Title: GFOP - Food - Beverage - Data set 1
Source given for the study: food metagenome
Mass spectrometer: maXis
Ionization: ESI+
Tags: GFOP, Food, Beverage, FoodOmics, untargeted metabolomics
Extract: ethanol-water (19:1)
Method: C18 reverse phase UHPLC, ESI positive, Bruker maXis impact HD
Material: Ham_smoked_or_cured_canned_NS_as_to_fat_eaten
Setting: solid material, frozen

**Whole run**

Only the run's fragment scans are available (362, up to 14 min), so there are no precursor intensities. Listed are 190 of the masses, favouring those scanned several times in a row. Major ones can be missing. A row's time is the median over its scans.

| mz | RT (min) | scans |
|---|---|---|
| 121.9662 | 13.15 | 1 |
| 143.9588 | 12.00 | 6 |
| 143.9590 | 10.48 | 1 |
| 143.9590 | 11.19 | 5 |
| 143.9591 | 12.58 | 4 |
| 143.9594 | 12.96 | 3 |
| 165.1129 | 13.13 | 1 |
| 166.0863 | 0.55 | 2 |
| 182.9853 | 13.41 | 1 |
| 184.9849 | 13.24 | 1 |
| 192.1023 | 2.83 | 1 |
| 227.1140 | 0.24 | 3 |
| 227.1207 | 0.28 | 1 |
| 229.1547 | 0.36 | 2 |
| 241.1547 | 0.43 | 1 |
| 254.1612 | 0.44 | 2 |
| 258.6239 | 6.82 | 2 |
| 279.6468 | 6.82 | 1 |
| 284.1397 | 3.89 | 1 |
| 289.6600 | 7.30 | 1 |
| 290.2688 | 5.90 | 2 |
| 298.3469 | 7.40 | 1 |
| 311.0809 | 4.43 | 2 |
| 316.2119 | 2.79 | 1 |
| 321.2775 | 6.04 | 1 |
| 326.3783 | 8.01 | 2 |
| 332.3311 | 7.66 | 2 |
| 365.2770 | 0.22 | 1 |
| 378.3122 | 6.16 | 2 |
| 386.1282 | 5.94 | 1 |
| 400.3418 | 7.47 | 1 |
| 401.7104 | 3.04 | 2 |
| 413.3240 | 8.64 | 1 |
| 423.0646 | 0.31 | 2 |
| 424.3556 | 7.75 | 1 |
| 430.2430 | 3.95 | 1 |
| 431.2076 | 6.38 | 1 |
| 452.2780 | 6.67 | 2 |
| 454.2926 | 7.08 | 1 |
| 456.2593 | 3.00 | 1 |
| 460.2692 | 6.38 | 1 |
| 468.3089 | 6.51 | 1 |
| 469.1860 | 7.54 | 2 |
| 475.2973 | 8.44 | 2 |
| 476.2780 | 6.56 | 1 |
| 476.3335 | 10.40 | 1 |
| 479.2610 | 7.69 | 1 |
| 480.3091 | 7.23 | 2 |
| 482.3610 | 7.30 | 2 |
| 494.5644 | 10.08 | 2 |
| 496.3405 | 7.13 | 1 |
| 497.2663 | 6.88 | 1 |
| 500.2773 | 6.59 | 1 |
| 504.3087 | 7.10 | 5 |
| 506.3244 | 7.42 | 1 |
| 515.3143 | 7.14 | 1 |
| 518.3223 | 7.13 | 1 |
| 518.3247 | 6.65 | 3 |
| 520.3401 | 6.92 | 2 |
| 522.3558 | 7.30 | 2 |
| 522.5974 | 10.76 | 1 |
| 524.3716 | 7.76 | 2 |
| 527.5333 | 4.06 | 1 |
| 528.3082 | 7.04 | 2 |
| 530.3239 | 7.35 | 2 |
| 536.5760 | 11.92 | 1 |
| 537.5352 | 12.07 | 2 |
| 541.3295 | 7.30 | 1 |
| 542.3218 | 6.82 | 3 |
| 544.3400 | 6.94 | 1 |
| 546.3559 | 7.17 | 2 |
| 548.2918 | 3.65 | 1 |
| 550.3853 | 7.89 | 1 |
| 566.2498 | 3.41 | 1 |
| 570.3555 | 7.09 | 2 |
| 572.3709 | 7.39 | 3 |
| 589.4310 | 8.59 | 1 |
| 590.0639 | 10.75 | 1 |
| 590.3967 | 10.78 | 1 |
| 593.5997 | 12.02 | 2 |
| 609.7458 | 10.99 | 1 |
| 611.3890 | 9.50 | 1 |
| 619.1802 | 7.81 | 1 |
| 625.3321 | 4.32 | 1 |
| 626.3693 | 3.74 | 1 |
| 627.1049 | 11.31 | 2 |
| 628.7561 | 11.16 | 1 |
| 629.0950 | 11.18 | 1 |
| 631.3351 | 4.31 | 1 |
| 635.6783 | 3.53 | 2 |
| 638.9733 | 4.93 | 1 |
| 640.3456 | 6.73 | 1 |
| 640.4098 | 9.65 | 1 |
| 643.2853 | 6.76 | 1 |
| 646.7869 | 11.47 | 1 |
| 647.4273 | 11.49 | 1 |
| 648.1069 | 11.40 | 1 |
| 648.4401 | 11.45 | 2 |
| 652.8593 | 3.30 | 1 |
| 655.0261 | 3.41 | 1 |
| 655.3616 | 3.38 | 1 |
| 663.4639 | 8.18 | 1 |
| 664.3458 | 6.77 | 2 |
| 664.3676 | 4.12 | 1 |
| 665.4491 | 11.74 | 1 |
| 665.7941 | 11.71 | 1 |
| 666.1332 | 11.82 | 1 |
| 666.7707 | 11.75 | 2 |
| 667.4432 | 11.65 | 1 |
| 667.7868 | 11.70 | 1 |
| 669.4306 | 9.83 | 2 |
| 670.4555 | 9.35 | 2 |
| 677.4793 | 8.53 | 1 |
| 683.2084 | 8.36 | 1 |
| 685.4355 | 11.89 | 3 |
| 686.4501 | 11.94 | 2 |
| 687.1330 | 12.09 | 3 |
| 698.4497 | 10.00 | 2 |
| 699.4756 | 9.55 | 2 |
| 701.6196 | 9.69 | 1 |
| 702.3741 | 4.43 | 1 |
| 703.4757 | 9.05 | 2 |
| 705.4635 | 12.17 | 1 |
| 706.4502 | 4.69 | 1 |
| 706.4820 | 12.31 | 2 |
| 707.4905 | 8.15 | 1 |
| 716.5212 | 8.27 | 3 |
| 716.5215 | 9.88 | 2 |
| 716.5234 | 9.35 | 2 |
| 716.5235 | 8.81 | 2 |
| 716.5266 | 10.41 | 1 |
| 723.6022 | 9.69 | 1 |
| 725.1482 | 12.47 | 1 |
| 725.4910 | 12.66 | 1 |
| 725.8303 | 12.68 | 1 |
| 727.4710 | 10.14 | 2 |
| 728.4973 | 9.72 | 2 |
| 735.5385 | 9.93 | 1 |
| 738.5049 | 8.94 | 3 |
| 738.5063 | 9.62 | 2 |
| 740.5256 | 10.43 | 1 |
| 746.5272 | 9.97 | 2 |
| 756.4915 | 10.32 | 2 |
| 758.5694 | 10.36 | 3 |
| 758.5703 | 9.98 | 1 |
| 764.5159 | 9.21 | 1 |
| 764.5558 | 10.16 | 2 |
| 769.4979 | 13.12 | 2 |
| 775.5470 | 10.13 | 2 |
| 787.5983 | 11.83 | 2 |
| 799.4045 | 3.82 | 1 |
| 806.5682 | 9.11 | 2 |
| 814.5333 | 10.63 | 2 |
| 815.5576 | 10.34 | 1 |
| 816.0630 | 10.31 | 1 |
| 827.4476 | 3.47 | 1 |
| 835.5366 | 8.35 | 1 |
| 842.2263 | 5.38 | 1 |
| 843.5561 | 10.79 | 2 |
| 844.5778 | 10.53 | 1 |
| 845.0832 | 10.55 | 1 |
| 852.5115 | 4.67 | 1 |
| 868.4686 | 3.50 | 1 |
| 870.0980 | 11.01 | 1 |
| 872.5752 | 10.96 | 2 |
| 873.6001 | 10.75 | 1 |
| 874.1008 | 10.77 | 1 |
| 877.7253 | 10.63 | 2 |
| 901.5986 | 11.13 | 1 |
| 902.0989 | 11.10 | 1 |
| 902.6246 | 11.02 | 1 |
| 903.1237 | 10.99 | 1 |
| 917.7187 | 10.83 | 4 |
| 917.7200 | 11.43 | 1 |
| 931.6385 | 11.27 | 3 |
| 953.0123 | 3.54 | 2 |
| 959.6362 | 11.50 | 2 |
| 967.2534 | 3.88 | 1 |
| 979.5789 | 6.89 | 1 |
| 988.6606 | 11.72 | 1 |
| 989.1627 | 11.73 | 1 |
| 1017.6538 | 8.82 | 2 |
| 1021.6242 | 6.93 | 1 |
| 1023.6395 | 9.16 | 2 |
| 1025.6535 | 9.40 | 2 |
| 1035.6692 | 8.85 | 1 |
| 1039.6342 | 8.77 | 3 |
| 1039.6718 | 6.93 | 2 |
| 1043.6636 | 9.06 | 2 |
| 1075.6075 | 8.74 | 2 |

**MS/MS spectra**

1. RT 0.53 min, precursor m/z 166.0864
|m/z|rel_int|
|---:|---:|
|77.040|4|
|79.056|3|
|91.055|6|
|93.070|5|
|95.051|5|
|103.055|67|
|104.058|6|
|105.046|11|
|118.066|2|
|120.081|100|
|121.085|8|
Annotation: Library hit: Phenylalanine; C9H11NO2; [M+H]+; NC(Cc1ccccc1)C(=O)O.
Annotated peaks:
120.081 C8H10N+ phenylalanine immonium
118.066 C8H8N+ (CH4O2 lost)
103.055 C8H7+ (CH5NO2 lost)
95.051 C6H7O+ (C3H5NO lost)
93.070 C7H9+ (*Cc1ccccc1)
91.055 C7H7+ benzyl/tropylium
79.056 C6H7+ (*c1ccccc1)

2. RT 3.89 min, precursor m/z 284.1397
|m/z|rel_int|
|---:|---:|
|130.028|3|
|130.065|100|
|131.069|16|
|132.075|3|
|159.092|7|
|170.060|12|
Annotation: cyclo(L-Trp-L-Pro), C16H17N3O2, [M+H]+, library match (level 2). SMILES O=C1NC(Cc2c[nH]c3ccccc23)C(=O)N2CCCC12. Compound class: Organic acids and derivatives / Carboxylic acids and derivatives.
Annotated peaks:
159.092 C10H11N2+ tryptophan immonium
130.065 C9H8N+ indolylmethyl (quinolinium)

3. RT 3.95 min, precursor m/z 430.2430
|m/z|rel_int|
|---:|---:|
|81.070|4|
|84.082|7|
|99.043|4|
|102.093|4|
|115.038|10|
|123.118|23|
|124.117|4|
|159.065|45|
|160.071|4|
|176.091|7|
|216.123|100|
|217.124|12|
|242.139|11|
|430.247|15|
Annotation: [M+H]+ of C21H35NO8, probably COC(=O)CCC(=O)OCCN1C(C)(C)CC(OC(=O)CCC(=O)OC)CC1(C)C. (p = 0.78). Likely class: Carboxylic acids and derivatives.
Annotated peaks:
430.247 precursor
242.139 C12H20NO4+ (C9H16O4 lost)
216.123 C10H18NO4+
159.065 C7H11O4+ (*CCOC(=O)CCC(=O)OC)
123.118 C9H15+
Structure candidates for C21H35NO8 [M+H]+, most likely first:
COC(=O)CCC(=O)OCCN1C(C)(C)CC(OC(=O)CCC(=O)OC)CC1(C)C (78%)
none of these (22%)

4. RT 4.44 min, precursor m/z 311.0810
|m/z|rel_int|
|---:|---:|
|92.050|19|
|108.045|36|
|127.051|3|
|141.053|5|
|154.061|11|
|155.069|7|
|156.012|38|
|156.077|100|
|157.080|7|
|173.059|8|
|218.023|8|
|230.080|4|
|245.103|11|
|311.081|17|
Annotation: [M+H]+ of C12H14N4O4S, probably Sulfadimethoxine, COc1cc(NS(=O)(=O)c2ccc(N)cc2)nc(OC)n1. (p = 0.79). Likely class: Benzene and substituted derivatives.
Annotated peaks:
311.081 precursor
245.103 C12H13N4O2+ (H2O2S lost)
156.077 C6H10N3O2+ (*Nc1cc(OC)nc(OC)n1)
156.012 C6H6NO2S+ (*S(=O)(=O)c1ccc(N)cc1)
154.061 C6H8N3O2+ (*Nc1cc(OC)nc(OC)n1)
108.045 C6H6NO+
92.050 C6H6N+ (*c1ccc(N)cc1)
Structure candidates for C12H14N4O4S [M+H]+, most likely first:
Sulfadimethoxine, COc1cc(NS(=O)(=O)c2ccc(N)cc2)nc(OC)n1 (79%)
sulphamoprine, COc1cc(OC)nc(NS(=O)(=O)c2ccc(N)cc2)n1 (9%)
Sulfadoxine, COc1ncnc(NS(=O)(=O)c2ccc(N)cc2)c1OC (5%)
none of these (7%)

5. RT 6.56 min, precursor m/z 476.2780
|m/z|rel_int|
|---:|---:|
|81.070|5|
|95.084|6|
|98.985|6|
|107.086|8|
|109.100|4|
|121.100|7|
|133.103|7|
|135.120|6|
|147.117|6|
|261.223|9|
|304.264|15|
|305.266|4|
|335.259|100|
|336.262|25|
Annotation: [M+H]+ of LPE 18:3, C23H42NO7P (rule-based lipid annotation).
Annotated peaks:
335.259 C21H35O3+ (C2H8NO4P lost)
304.264 C20H34NO+ (C3H9O6P lost)
261.223 C18H29O+
147.117 C11H15+
107.086 C8H11+
98.985 H4O4P+
81.070 C6H9+

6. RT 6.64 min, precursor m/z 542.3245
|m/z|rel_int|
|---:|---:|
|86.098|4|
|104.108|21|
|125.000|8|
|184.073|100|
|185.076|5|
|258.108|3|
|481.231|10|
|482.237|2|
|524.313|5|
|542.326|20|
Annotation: lysophosphatidylcholine; LPC 20:5; C28H48NO7P; [M+H]+.
Annotated peaks:
542.326 precursor
184.073 C5H15NO4P+
125.000 C2H6O4P+
104.108 C5H14NO+

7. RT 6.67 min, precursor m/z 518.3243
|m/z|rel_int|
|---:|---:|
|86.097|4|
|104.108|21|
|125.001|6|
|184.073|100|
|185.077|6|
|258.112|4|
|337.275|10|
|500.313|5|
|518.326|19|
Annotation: lysophosphatidylcholine; LPC 18:3; C26H48NO7P; [M+H]+.
Annotated peaks:
518.326 precursor
337.275 C21H37O3+ (C5H12NO4P lost)
258.112 C8H21NO6P+
184.073 C5H15NO4P+
125.001 C2H6O4P+
104.108 C5H14NO+
86.097 C5H12N+

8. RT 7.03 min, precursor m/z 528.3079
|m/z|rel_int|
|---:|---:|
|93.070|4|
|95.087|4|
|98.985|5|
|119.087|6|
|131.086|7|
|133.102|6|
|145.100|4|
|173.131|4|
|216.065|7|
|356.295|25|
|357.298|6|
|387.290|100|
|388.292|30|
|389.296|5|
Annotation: lysophosphatidylethanolamine; LPE 22:5; C27H46NO7P; [M+H]+.
Annotated peaks:
387.290 C25H39O3+ (C2H8NO4P lost)
133.102 C10H13+
131.086 C10H11+
119.087 C9H11+
98.985 H4O4P+

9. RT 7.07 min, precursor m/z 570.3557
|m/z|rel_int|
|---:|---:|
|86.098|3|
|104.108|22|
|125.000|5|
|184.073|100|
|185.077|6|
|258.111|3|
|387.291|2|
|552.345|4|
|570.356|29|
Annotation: Lipid: LPC 22:5 (C30H52NO7P, [M+H]+).
Annotated peaks:
570.356 precursor
184.073 C5H15NO4P+
125.000 C2H6O4P+
104.108 C5H14NO+

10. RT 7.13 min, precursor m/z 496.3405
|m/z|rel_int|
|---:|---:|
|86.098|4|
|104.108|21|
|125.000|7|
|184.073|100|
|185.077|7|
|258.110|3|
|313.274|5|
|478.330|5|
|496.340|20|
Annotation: Fragments are those of a lysophosphatidylcholine. Mass fits LPC 16:0, C24H50NO7P, as [M+H]+.
Annotated peaks:
496.340 precursor
313.274 C19H37O3+ (C5H14NO4P lost)
184.073 C5H15NO4P+
125.000 C2H6O4P+
104.108 C5H14NO+

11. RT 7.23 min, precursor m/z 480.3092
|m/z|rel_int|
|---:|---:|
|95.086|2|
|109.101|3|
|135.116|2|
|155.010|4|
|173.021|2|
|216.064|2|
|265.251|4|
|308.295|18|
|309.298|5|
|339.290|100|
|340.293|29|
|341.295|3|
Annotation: Fragments are those of a lysophosphatidylethanolamine. Mass fits LPE 18:1, C23H46NO7P, as [M+H]+. The chain is known only by its carbons and double bonds.
Annotated peaks:
339.290 C21H39O3+ (C2H8NO4P lost)
308.295 C20H38NO+ (C3H9O6P lost)
155.010 C3H8O5P+

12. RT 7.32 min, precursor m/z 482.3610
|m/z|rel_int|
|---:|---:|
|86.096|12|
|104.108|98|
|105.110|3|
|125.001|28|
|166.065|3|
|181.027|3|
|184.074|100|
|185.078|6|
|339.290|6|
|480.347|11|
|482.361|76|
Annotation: Likely the lipid LPC O-16:0 (C24H52NO6P, [M+H]+). (p = 0.75).
Annotated peaks:
482.361 precursor
339.290 C21H39O3+
184.074 C5H15NO4P+
125.001 C2H6O4P+
104.108 C5H14NO+
86.096 C5H12N+

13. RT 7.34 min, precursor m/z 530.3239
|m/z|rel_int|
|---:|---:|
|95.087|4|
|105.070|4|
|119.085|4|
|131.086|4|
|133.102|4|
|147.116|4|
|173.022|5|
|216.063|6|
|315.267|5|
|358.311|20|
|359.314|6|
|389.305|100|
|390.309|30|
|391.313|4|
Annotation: Lipid: LPE 22:4 (C27H48NO7P, [M+H]+).
Annotated peaks:
389.305 C25H41O3+ (C2H8NO4P lost)
358.311 C24H40NO+ (C3H9O6P lost)
173.022 C3H10O6P+
131.086 C10H11+
105.070 C8H9+

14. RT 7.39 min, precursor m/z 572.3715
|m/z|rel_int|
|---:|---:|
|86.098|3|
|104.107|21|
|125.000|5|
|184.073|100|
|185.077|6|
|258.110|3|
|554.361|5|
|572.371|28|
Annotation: LPC 22:4, C30H54NO7P, [M+H]+; lysophosphatidylcholine by its class-specific fragments.
Annotated peaks:
572.371 precursor
184.073 C5H15NO4P+
125.000 C2H6O4P+
104.107 C5H14NO+

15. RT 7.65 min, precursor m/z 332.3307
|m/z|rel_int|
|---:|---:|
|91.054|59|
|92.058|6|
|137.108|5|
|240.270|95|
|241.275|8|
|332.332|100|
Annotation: Benzyl-dimethyl-tetradecylammonium, CCCCCCCCCCCCCC[N+](C)(C)Cc1ccccc1 or a close isomer (C23H42N, [M]+). (p = 0.97). Likely class: Benzene and substituted derivatives.
Annotated peaks:
332.332 precursor
240.270 C16H34N+ (C7H8 lost)
91.054 C7H7+

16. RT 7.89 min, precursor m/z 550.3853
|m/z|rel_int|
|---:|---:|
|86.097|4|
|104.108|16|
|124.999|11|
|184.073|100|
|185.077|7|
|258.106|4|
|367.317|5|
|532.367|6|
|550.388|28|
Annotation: Lipid: LPC 20:1 (C28H56NO7P, [M+H]+).
Annotated peaks:
550.388 precursor
104.108 C5H14NO+
86.097 C5H12N+

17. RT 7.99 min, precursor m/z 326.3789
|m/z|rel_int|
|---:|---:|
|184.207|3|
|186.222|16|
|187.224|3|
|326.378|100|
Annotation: Didecyl-dimethylammonium, CCCCCCCCCC[N+](C)(C)CCCCCCCCCC or a close isomer (C22H48N, [M]+). (p = 0.96).
Annotated peaks:
326.378 precursor
186.222 C12H28N+ (C10H20 lost)
184.207 C12H26N+ (C10H22 lost)

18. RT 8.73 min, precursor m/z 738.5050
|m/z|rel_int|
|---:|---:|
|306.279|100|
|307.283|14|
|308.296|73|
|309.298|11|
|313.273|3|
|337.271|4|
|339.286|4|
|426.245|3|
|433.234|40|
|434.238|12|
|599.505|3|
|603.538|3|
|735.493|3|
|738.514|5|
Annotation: LNAPE 16:0/N-18:2, CCCCCC=CCC=CCCCCCCCC(=O)NCCOP(=O)(O)OCC(O)COC(=O)CCCCCCCCCCCCCCC or a close isomer (C39H74NO8P, [M+Na]+). (p = 0.92).
Annotated peaks:
433.234 C19H39NaO7P+
308.296 C20H38NO+
306.279 C20H36NO+
Structure candidates for C39H74NO8P [M+Na]+, most likely first:
LNAPE 16:0/N-18:2, CCCCCC=CCC=CCCCCCCCC(=O)NCCOP(=O)(O)OCC(O)COC(=O)CCCCCCCCCCCCCCC (39%)
none of these (61%)

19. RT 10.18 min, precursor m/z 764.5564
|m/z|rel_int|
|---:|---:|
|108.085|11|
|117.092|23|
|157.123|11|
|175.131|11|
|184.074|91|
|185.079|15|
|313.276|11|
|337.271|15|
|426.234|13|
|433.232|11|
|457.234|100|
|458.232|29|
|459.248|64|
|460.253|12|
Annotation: [M+H]+ of PC O-36:6, C44H78NO7P (rule-based lipid annotation).
Annotated peaks:
458.232 C22H37NO7P+
313.276 C19H37O3+
184.074 C5H15NO4P+
157.123 C9H17O2+
117.092 C6H13O2+

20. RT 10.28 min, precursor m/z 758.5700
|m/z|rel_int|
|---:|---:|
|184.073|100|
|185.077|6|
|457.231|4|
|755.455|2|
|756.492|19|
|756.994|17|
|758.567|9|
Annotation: [M+H]+ of PC 34:2, C42H80NO8P (rule-based lipid annotation).

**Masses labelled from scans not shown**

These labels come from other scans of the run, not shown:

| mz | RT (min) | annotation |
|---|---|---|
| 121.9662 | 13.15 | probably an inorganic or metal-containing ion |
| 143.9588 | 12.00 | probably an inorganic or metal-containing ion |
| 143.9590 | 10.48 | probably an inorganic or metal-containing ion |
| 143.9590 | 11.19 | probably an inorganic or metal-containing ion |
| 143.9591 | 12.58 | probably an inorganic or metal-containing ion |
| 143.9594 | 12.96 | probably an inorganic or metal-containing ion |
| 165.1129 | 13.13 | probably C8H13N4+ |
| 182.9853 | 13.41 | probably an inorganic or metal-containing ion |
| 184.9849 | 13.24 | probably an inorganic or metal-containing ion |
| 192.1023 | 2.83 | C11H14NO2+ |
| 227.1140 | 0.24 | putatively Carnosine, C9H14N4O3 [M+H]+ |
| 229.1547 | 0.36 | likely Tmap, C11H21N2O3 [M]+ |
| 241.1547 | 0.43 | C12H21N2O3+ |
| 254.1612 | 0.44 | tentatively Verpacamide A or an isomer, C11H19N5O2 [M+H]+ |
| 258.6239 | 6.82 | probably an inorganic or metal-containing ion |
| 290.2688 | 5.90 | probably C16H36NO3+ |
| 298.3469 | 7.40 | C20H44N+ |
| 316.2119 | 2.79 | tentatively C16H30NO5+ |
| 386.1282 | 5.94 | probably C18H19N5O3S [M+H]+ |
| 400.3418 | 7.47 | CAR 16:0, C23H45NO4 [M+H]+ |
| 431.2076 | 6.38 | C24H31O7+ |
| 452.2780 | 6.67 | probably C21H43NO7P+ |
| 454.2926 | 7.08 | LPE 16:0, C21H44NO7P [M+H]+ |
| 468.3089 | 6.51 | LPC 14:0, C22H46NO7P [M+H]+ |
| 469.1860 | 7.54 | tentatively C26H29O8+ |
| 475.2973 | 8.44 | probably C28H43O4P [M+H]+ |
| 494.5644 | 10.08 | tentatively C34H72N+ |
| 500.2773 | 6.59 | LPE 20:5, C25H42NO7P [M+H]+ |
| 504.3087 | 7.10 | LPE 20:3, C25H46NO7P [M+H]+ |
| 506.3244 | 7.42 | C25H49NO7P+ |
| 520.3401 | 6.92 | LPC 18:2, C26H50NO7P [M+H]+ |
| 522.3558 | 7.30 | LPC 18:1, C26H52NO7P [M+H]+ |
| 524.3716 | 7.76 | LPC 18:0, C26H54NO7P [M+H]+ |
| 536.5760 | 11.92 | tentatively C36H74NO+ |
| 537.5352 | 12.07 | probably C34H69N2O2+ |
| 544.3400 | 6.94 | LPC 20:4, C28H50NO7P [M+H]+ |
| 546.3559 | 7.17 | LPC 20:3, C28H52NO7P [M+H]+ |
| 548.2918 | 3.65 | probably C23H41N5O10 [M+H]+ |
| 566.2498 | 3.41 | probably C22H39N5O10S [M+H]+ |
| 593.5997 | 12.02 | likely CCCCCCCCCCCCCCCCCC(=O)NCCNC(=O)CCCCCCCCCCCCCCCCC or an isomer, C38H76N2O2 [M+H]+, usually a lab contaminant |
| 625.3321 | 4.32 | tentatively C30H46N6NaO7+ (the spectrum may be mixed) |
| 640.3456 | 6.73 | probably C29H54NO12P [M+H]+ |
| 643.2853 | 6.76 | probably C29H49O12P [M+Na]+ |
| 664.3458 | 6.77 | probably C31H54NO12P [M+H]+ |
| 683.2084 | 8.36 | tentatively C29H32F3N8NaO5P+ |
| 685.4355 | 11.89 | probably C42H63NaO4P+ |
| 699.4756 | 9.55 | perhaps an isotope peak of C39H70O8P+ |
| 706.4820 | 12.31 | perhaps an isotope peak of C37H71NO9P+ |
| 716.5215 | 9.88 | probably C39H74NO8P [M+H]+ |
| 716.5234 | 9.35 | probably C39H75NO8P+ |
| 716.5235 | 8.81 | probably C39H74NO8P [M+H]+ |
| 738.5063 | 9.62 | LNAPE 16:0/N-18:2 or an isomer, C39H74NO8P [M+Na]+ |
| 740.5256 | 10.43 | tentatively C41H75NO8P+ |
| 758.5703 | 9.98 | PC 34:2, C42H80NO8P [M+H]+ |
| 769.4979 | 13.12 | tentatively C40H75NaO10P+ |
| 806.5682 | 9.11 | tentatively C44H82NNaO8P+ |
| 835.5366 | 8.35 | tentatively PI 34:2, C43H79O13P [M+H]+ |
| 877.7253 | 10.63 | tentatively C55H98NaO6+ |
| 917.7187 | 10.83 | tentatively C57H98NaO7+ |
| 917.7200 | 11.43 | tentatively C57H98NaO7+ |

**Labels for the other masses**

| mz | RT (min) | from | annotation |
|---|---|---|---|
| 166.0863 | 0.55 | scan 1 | putatively Phenylalanine, C9H11NO2 [M+H]+ |
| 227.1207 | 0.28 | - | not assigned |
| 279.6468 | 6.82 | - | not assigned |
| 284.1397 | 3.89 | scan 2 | putatively cyclo(L-Trp-L-Pro), C16H17N3O2 [M+H]+ |
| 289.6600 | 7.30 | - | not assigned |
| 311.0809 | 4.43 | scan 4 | likely Sulfadimethoxine, C12H14N4O4S [M+H]+, often an added standard |
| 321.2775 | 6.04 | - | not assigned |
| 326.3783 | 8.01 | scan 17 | Didecyl-dimethylammonium or an isomer, C22H48N [M]+, usually a lab contaminant |
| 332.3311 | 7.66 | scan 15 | Benzyl-dimethyl-tetradecylammonium or an isomer, C23H42N [M]+, usually a lab contaminant |
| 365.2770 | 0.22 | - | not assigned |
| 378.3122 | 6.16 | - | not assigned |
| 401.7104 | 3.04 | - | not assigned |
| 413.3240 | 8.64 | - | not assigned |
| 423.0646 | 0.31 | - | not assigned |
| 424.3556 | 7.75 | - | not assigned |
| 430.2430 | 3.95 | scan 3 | likely COC(=O)CCC(=O)OCCN1C(C)(C)CC(OC(=O)CCC(=O)OC)CC1(C)C, C21H35NO8 [M+H]+, usually a lab contaminant |
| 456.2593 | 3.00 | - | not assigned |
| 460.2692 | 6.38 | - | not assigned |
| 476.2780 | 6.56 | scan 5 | LPE 18:3, C23H42NO7P [M+H]+ |
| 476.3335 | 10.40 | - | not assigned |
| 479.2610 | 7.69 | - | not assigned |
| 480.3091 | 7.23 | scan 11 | LPE 18:1, C23H46NO7P [M+H]+ |
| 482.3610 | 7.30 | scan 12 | likely LPC O-16:0, C24H52NO6P [M+H]+ |
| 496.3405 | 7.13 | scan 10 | LPC 16:0, C24H50NO7P [M+H]+ |
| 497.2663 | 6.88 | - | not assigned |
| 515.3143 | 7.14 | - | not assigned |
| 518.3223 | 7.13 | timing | probably [M+Na]+ of the molecule that gives 496.3405 (LPC 16:0) |
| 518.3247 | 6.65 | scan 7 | LPC 18:3, C26H48NO7P [M+H]+ |
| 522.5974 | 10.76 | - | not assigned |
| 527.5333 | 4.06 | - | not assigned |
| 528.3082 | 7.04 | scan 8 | LPE 22:5, C27H46NO7P [M+H]+ |
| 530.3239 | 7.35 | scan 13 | LPE 22:4, C27H48NO7P [M+H]+ |
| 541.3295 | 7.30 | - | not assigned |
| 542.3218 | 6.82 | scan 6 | LPC 20:5, C28H48NO7P [M+H]+ |
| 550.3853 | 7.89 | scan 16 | LPC 20:1, C28H56NO7P [M+H]+ |
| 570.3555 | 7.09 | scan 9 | LPC 22:5, C30H52NO7P [M+H]+ |
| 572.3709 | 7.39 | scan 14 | LPC 22:4, C30H54NO7P [M+H]+ |
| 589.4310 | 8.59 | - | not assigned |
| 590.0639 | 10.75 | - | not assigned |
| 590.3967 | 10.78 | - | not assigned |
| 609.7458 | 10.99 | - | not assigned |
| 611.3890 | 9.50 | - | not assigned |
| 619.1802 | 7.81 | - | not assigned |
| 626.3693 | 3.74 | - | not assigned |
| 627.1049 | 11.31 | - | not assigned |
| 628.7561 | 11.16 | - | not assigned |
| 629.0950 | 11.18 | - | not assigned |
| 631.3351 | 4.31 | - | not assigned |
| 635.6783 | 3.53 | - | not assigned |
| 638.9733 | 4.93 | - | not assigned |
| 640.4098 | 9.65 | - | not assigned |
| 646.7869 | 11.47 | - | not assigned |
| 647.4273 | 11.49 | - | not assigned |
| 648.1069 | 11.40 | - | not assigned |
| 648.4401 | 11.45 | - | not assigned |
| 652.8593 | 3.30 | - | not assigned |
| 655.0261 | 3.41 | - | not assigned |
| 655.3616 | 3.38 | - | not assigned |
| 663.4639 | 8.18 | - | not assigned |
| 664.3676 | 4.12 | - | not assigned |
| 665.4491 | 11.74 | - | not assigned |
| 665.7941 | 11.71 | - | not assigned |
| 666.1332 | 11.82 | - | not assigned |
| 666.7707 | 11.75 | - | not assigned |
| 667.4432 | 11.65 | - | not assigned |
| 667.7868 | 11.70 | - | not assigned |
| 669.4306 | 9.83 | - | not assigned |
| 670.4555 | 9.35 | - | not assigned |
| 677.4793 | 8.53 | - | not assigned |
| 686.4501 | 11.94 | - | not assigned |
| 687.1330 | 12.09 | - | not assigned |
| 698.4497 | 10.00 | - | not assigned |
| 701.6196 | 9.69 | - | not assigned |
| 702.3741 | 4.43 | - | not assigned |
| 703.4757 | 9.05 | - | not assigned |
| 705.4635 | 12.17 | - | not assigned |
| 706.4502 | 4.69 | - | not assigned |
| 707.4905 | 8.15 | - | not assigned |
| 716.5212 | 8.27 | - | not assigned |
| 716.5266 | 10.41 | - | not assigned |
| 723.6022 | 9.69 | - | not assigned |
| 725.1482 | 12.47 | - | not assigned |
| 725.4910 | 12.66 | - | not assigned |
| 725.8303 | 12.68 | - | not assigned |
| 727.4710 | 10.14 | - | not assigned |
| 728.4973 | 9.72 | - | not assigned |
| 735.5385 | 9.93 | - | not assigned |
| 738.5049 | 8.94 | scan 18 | LNAPE 16:0/N-18:2 or an isomer, C39H74NO8P [M+Na]+ |
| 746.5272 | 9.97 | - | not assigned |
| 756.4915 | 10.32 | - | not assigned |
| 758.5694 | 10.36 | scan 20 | PC 34:2, C42H80NO8P [M+H]+ |
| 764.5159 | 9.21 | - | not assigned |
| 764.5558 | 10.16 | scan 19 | PC O-36:6, C44H78NO7P [M+H]+ |
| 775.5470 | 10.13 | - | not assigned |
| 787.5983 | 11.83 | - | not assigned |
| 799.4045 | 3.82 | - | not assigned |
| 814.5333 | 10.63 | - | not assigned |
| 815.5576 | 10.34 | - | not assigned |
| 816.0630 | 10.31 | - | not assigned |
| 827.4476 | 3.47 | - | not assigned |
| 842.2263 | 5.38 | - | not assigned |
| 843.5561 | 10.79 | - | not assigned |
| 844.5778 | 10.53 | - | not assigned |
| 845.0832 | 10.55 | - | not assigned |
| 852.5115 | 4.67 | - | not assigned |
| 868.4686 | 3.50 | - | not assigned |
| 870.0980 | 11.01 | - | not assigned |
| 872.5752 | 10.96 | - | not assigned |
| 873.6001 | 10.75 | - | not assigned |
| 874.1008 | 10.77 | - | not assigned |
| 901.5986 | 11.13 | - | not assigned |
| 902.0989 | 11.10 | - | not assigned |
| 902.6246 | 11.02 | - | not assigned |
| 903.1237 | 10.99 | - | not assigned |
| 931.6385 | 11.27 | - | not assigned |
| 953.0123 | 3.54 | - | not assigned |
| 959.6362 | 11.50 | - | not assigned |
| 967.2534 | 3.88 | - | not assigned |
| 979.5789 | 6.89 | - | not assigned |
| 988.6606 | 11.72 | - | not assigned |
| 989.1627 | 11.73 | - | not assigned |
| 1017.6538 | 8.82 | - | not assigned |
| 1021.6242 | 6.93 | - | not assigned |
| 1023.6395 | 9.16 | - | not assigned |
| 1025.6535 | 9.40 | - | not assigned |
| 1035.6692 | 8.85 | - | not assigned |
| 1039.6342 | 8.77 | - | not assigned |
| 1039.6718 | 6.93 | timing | probably [2M+H]+ of the molecule that gives 520.3401 (LPC 18:2) |
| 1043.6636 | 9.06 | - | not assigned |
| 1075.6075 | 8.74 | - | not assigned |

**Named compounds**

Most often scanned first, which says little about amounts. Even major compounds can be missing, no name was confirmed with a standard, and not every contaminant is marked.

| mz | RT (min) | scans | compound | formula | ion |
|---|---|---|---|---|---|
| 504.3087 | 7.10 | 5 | LPE 20:3 | C25H46NO7P | [M+H]+ |
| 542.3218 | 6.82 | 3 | LPC 20:5 | C28H48NO7P | [M+H]+ |
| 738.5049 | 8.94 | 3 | LNAPE 16:0/N-18:2 or an isomer | C39H74NO8P | [M+Na]+ |
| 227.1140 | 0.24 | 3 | putatively Carnosine | C9H14N4O3 | [M+H]+ |
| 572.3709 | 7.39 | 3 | LPC 22:4 | C30H54NO7P | [M+H]+ |
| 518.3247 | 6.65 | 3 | LPC 18:3 | C26H48NO7P | [M+H]+ |
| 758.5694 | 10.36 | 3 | PC 34:2 | C42H80NO8P | [M+H]+ |
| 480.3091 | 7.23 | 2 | LPE 18:1 | C23H46NO7P | [M+H]+ |
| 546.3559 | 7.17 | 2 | LPC 20:3 | C28H52NO7P | [M+H]+ |
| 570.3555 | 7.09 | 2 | LPC 22:5 | C30H52NO7P | [M+H]+ |
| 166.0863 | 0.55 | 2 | putatively Phenylalanine | C9H11NO2 | [M+H]+ |
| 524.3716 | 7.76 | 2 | LPC 18:0 | C26H54NO7P | [M+H]+ |
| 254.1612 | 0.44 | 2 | tentatively Verpacamide A or an isomer | C11H19N5O2 | [M+H]+ |
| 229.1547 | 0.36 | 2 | likely Tmap | C11H21N2O3 | [M]+ |
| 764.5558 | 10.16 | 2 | PC O-36:6 | C44H78NO7P | [M+H]+ |
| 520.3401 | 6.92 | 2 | LPC 18:2 | C26H50NO7P | [M+H]+ |
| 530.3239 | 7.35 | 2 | LPE 22:4 | C27H48NO7P | [M+H]+ |
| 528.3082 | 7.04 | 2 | LPE 22:5 | C27H46NO7P | [M+H]+ |
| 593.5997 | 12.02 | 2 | likely CCCCCCCCCCCCCCCCCC(=O)NCCNC(=O)CCCCCCCCCCCCCCCCC or an isomer, usually a lab contaminant | C38H76N2O2 | [M+H]+ |
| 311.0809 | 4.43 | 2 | likely Sulfadimethoxine, often an added standard | C12H14N4O4S | [M+H]+ |
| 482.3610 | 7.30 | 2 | likely LPC O-16:0 | C24H52NO6P | [M+H]+ |
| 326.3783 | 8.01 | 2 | Didecyl-dimethylammonium or an isomer, usually a lab contaminant | C22H48N | [M]+ |
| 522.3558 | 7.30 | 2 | LPC 18:1 | C26H52NO7P | [M+H]+ |
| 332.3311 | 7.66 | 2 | Benzyl-dimethyl-tetradecylammonium or an isomer, usually a lab contaminant | C23H42N | [M]+ |
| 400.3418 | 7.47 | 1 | CAR 16:0 | C23H45NO4 | [M+H]+ |
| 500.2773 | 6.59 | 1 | LPE 20:5 | C25H42NO7P | [M+H]+ |
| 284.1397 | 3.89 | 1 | putatively cyclo(L-Trp-L-Pro) | C16H17N3O2 | [M+H]+ |
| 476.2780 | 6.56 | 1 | LPE 18:3 | C23H42NO7P | [M+H]+ |
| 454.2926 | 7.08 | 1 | LPE 16:0 | C21H44NO7P | [M+H]+ |
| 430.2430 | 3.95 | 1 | likely COC(=O)CCC(=O)OCCN1C(C)(C)CC(OC(=O)CCC(=O)OC)CC1(C)C, usually a lab contaminant | C21H35NO8 | [M+H]+ |
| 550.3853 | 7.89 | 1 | LPC 20:1 | C28H56NO7P | [M+H]+ |
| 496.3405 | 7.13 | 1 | LPC 16:0 | C24H50NO7P | [M+H]+ |
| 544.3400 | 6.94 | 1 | LPC 20:4 | C28H50NO7P | [M+H]+ |
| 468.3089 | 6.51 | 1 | LPC 14:0 | C22H46NO7P | [M+H]+ |
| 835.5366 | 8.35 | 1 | tentatively PI 34:2 | C43H79O13P | [M+H]+ |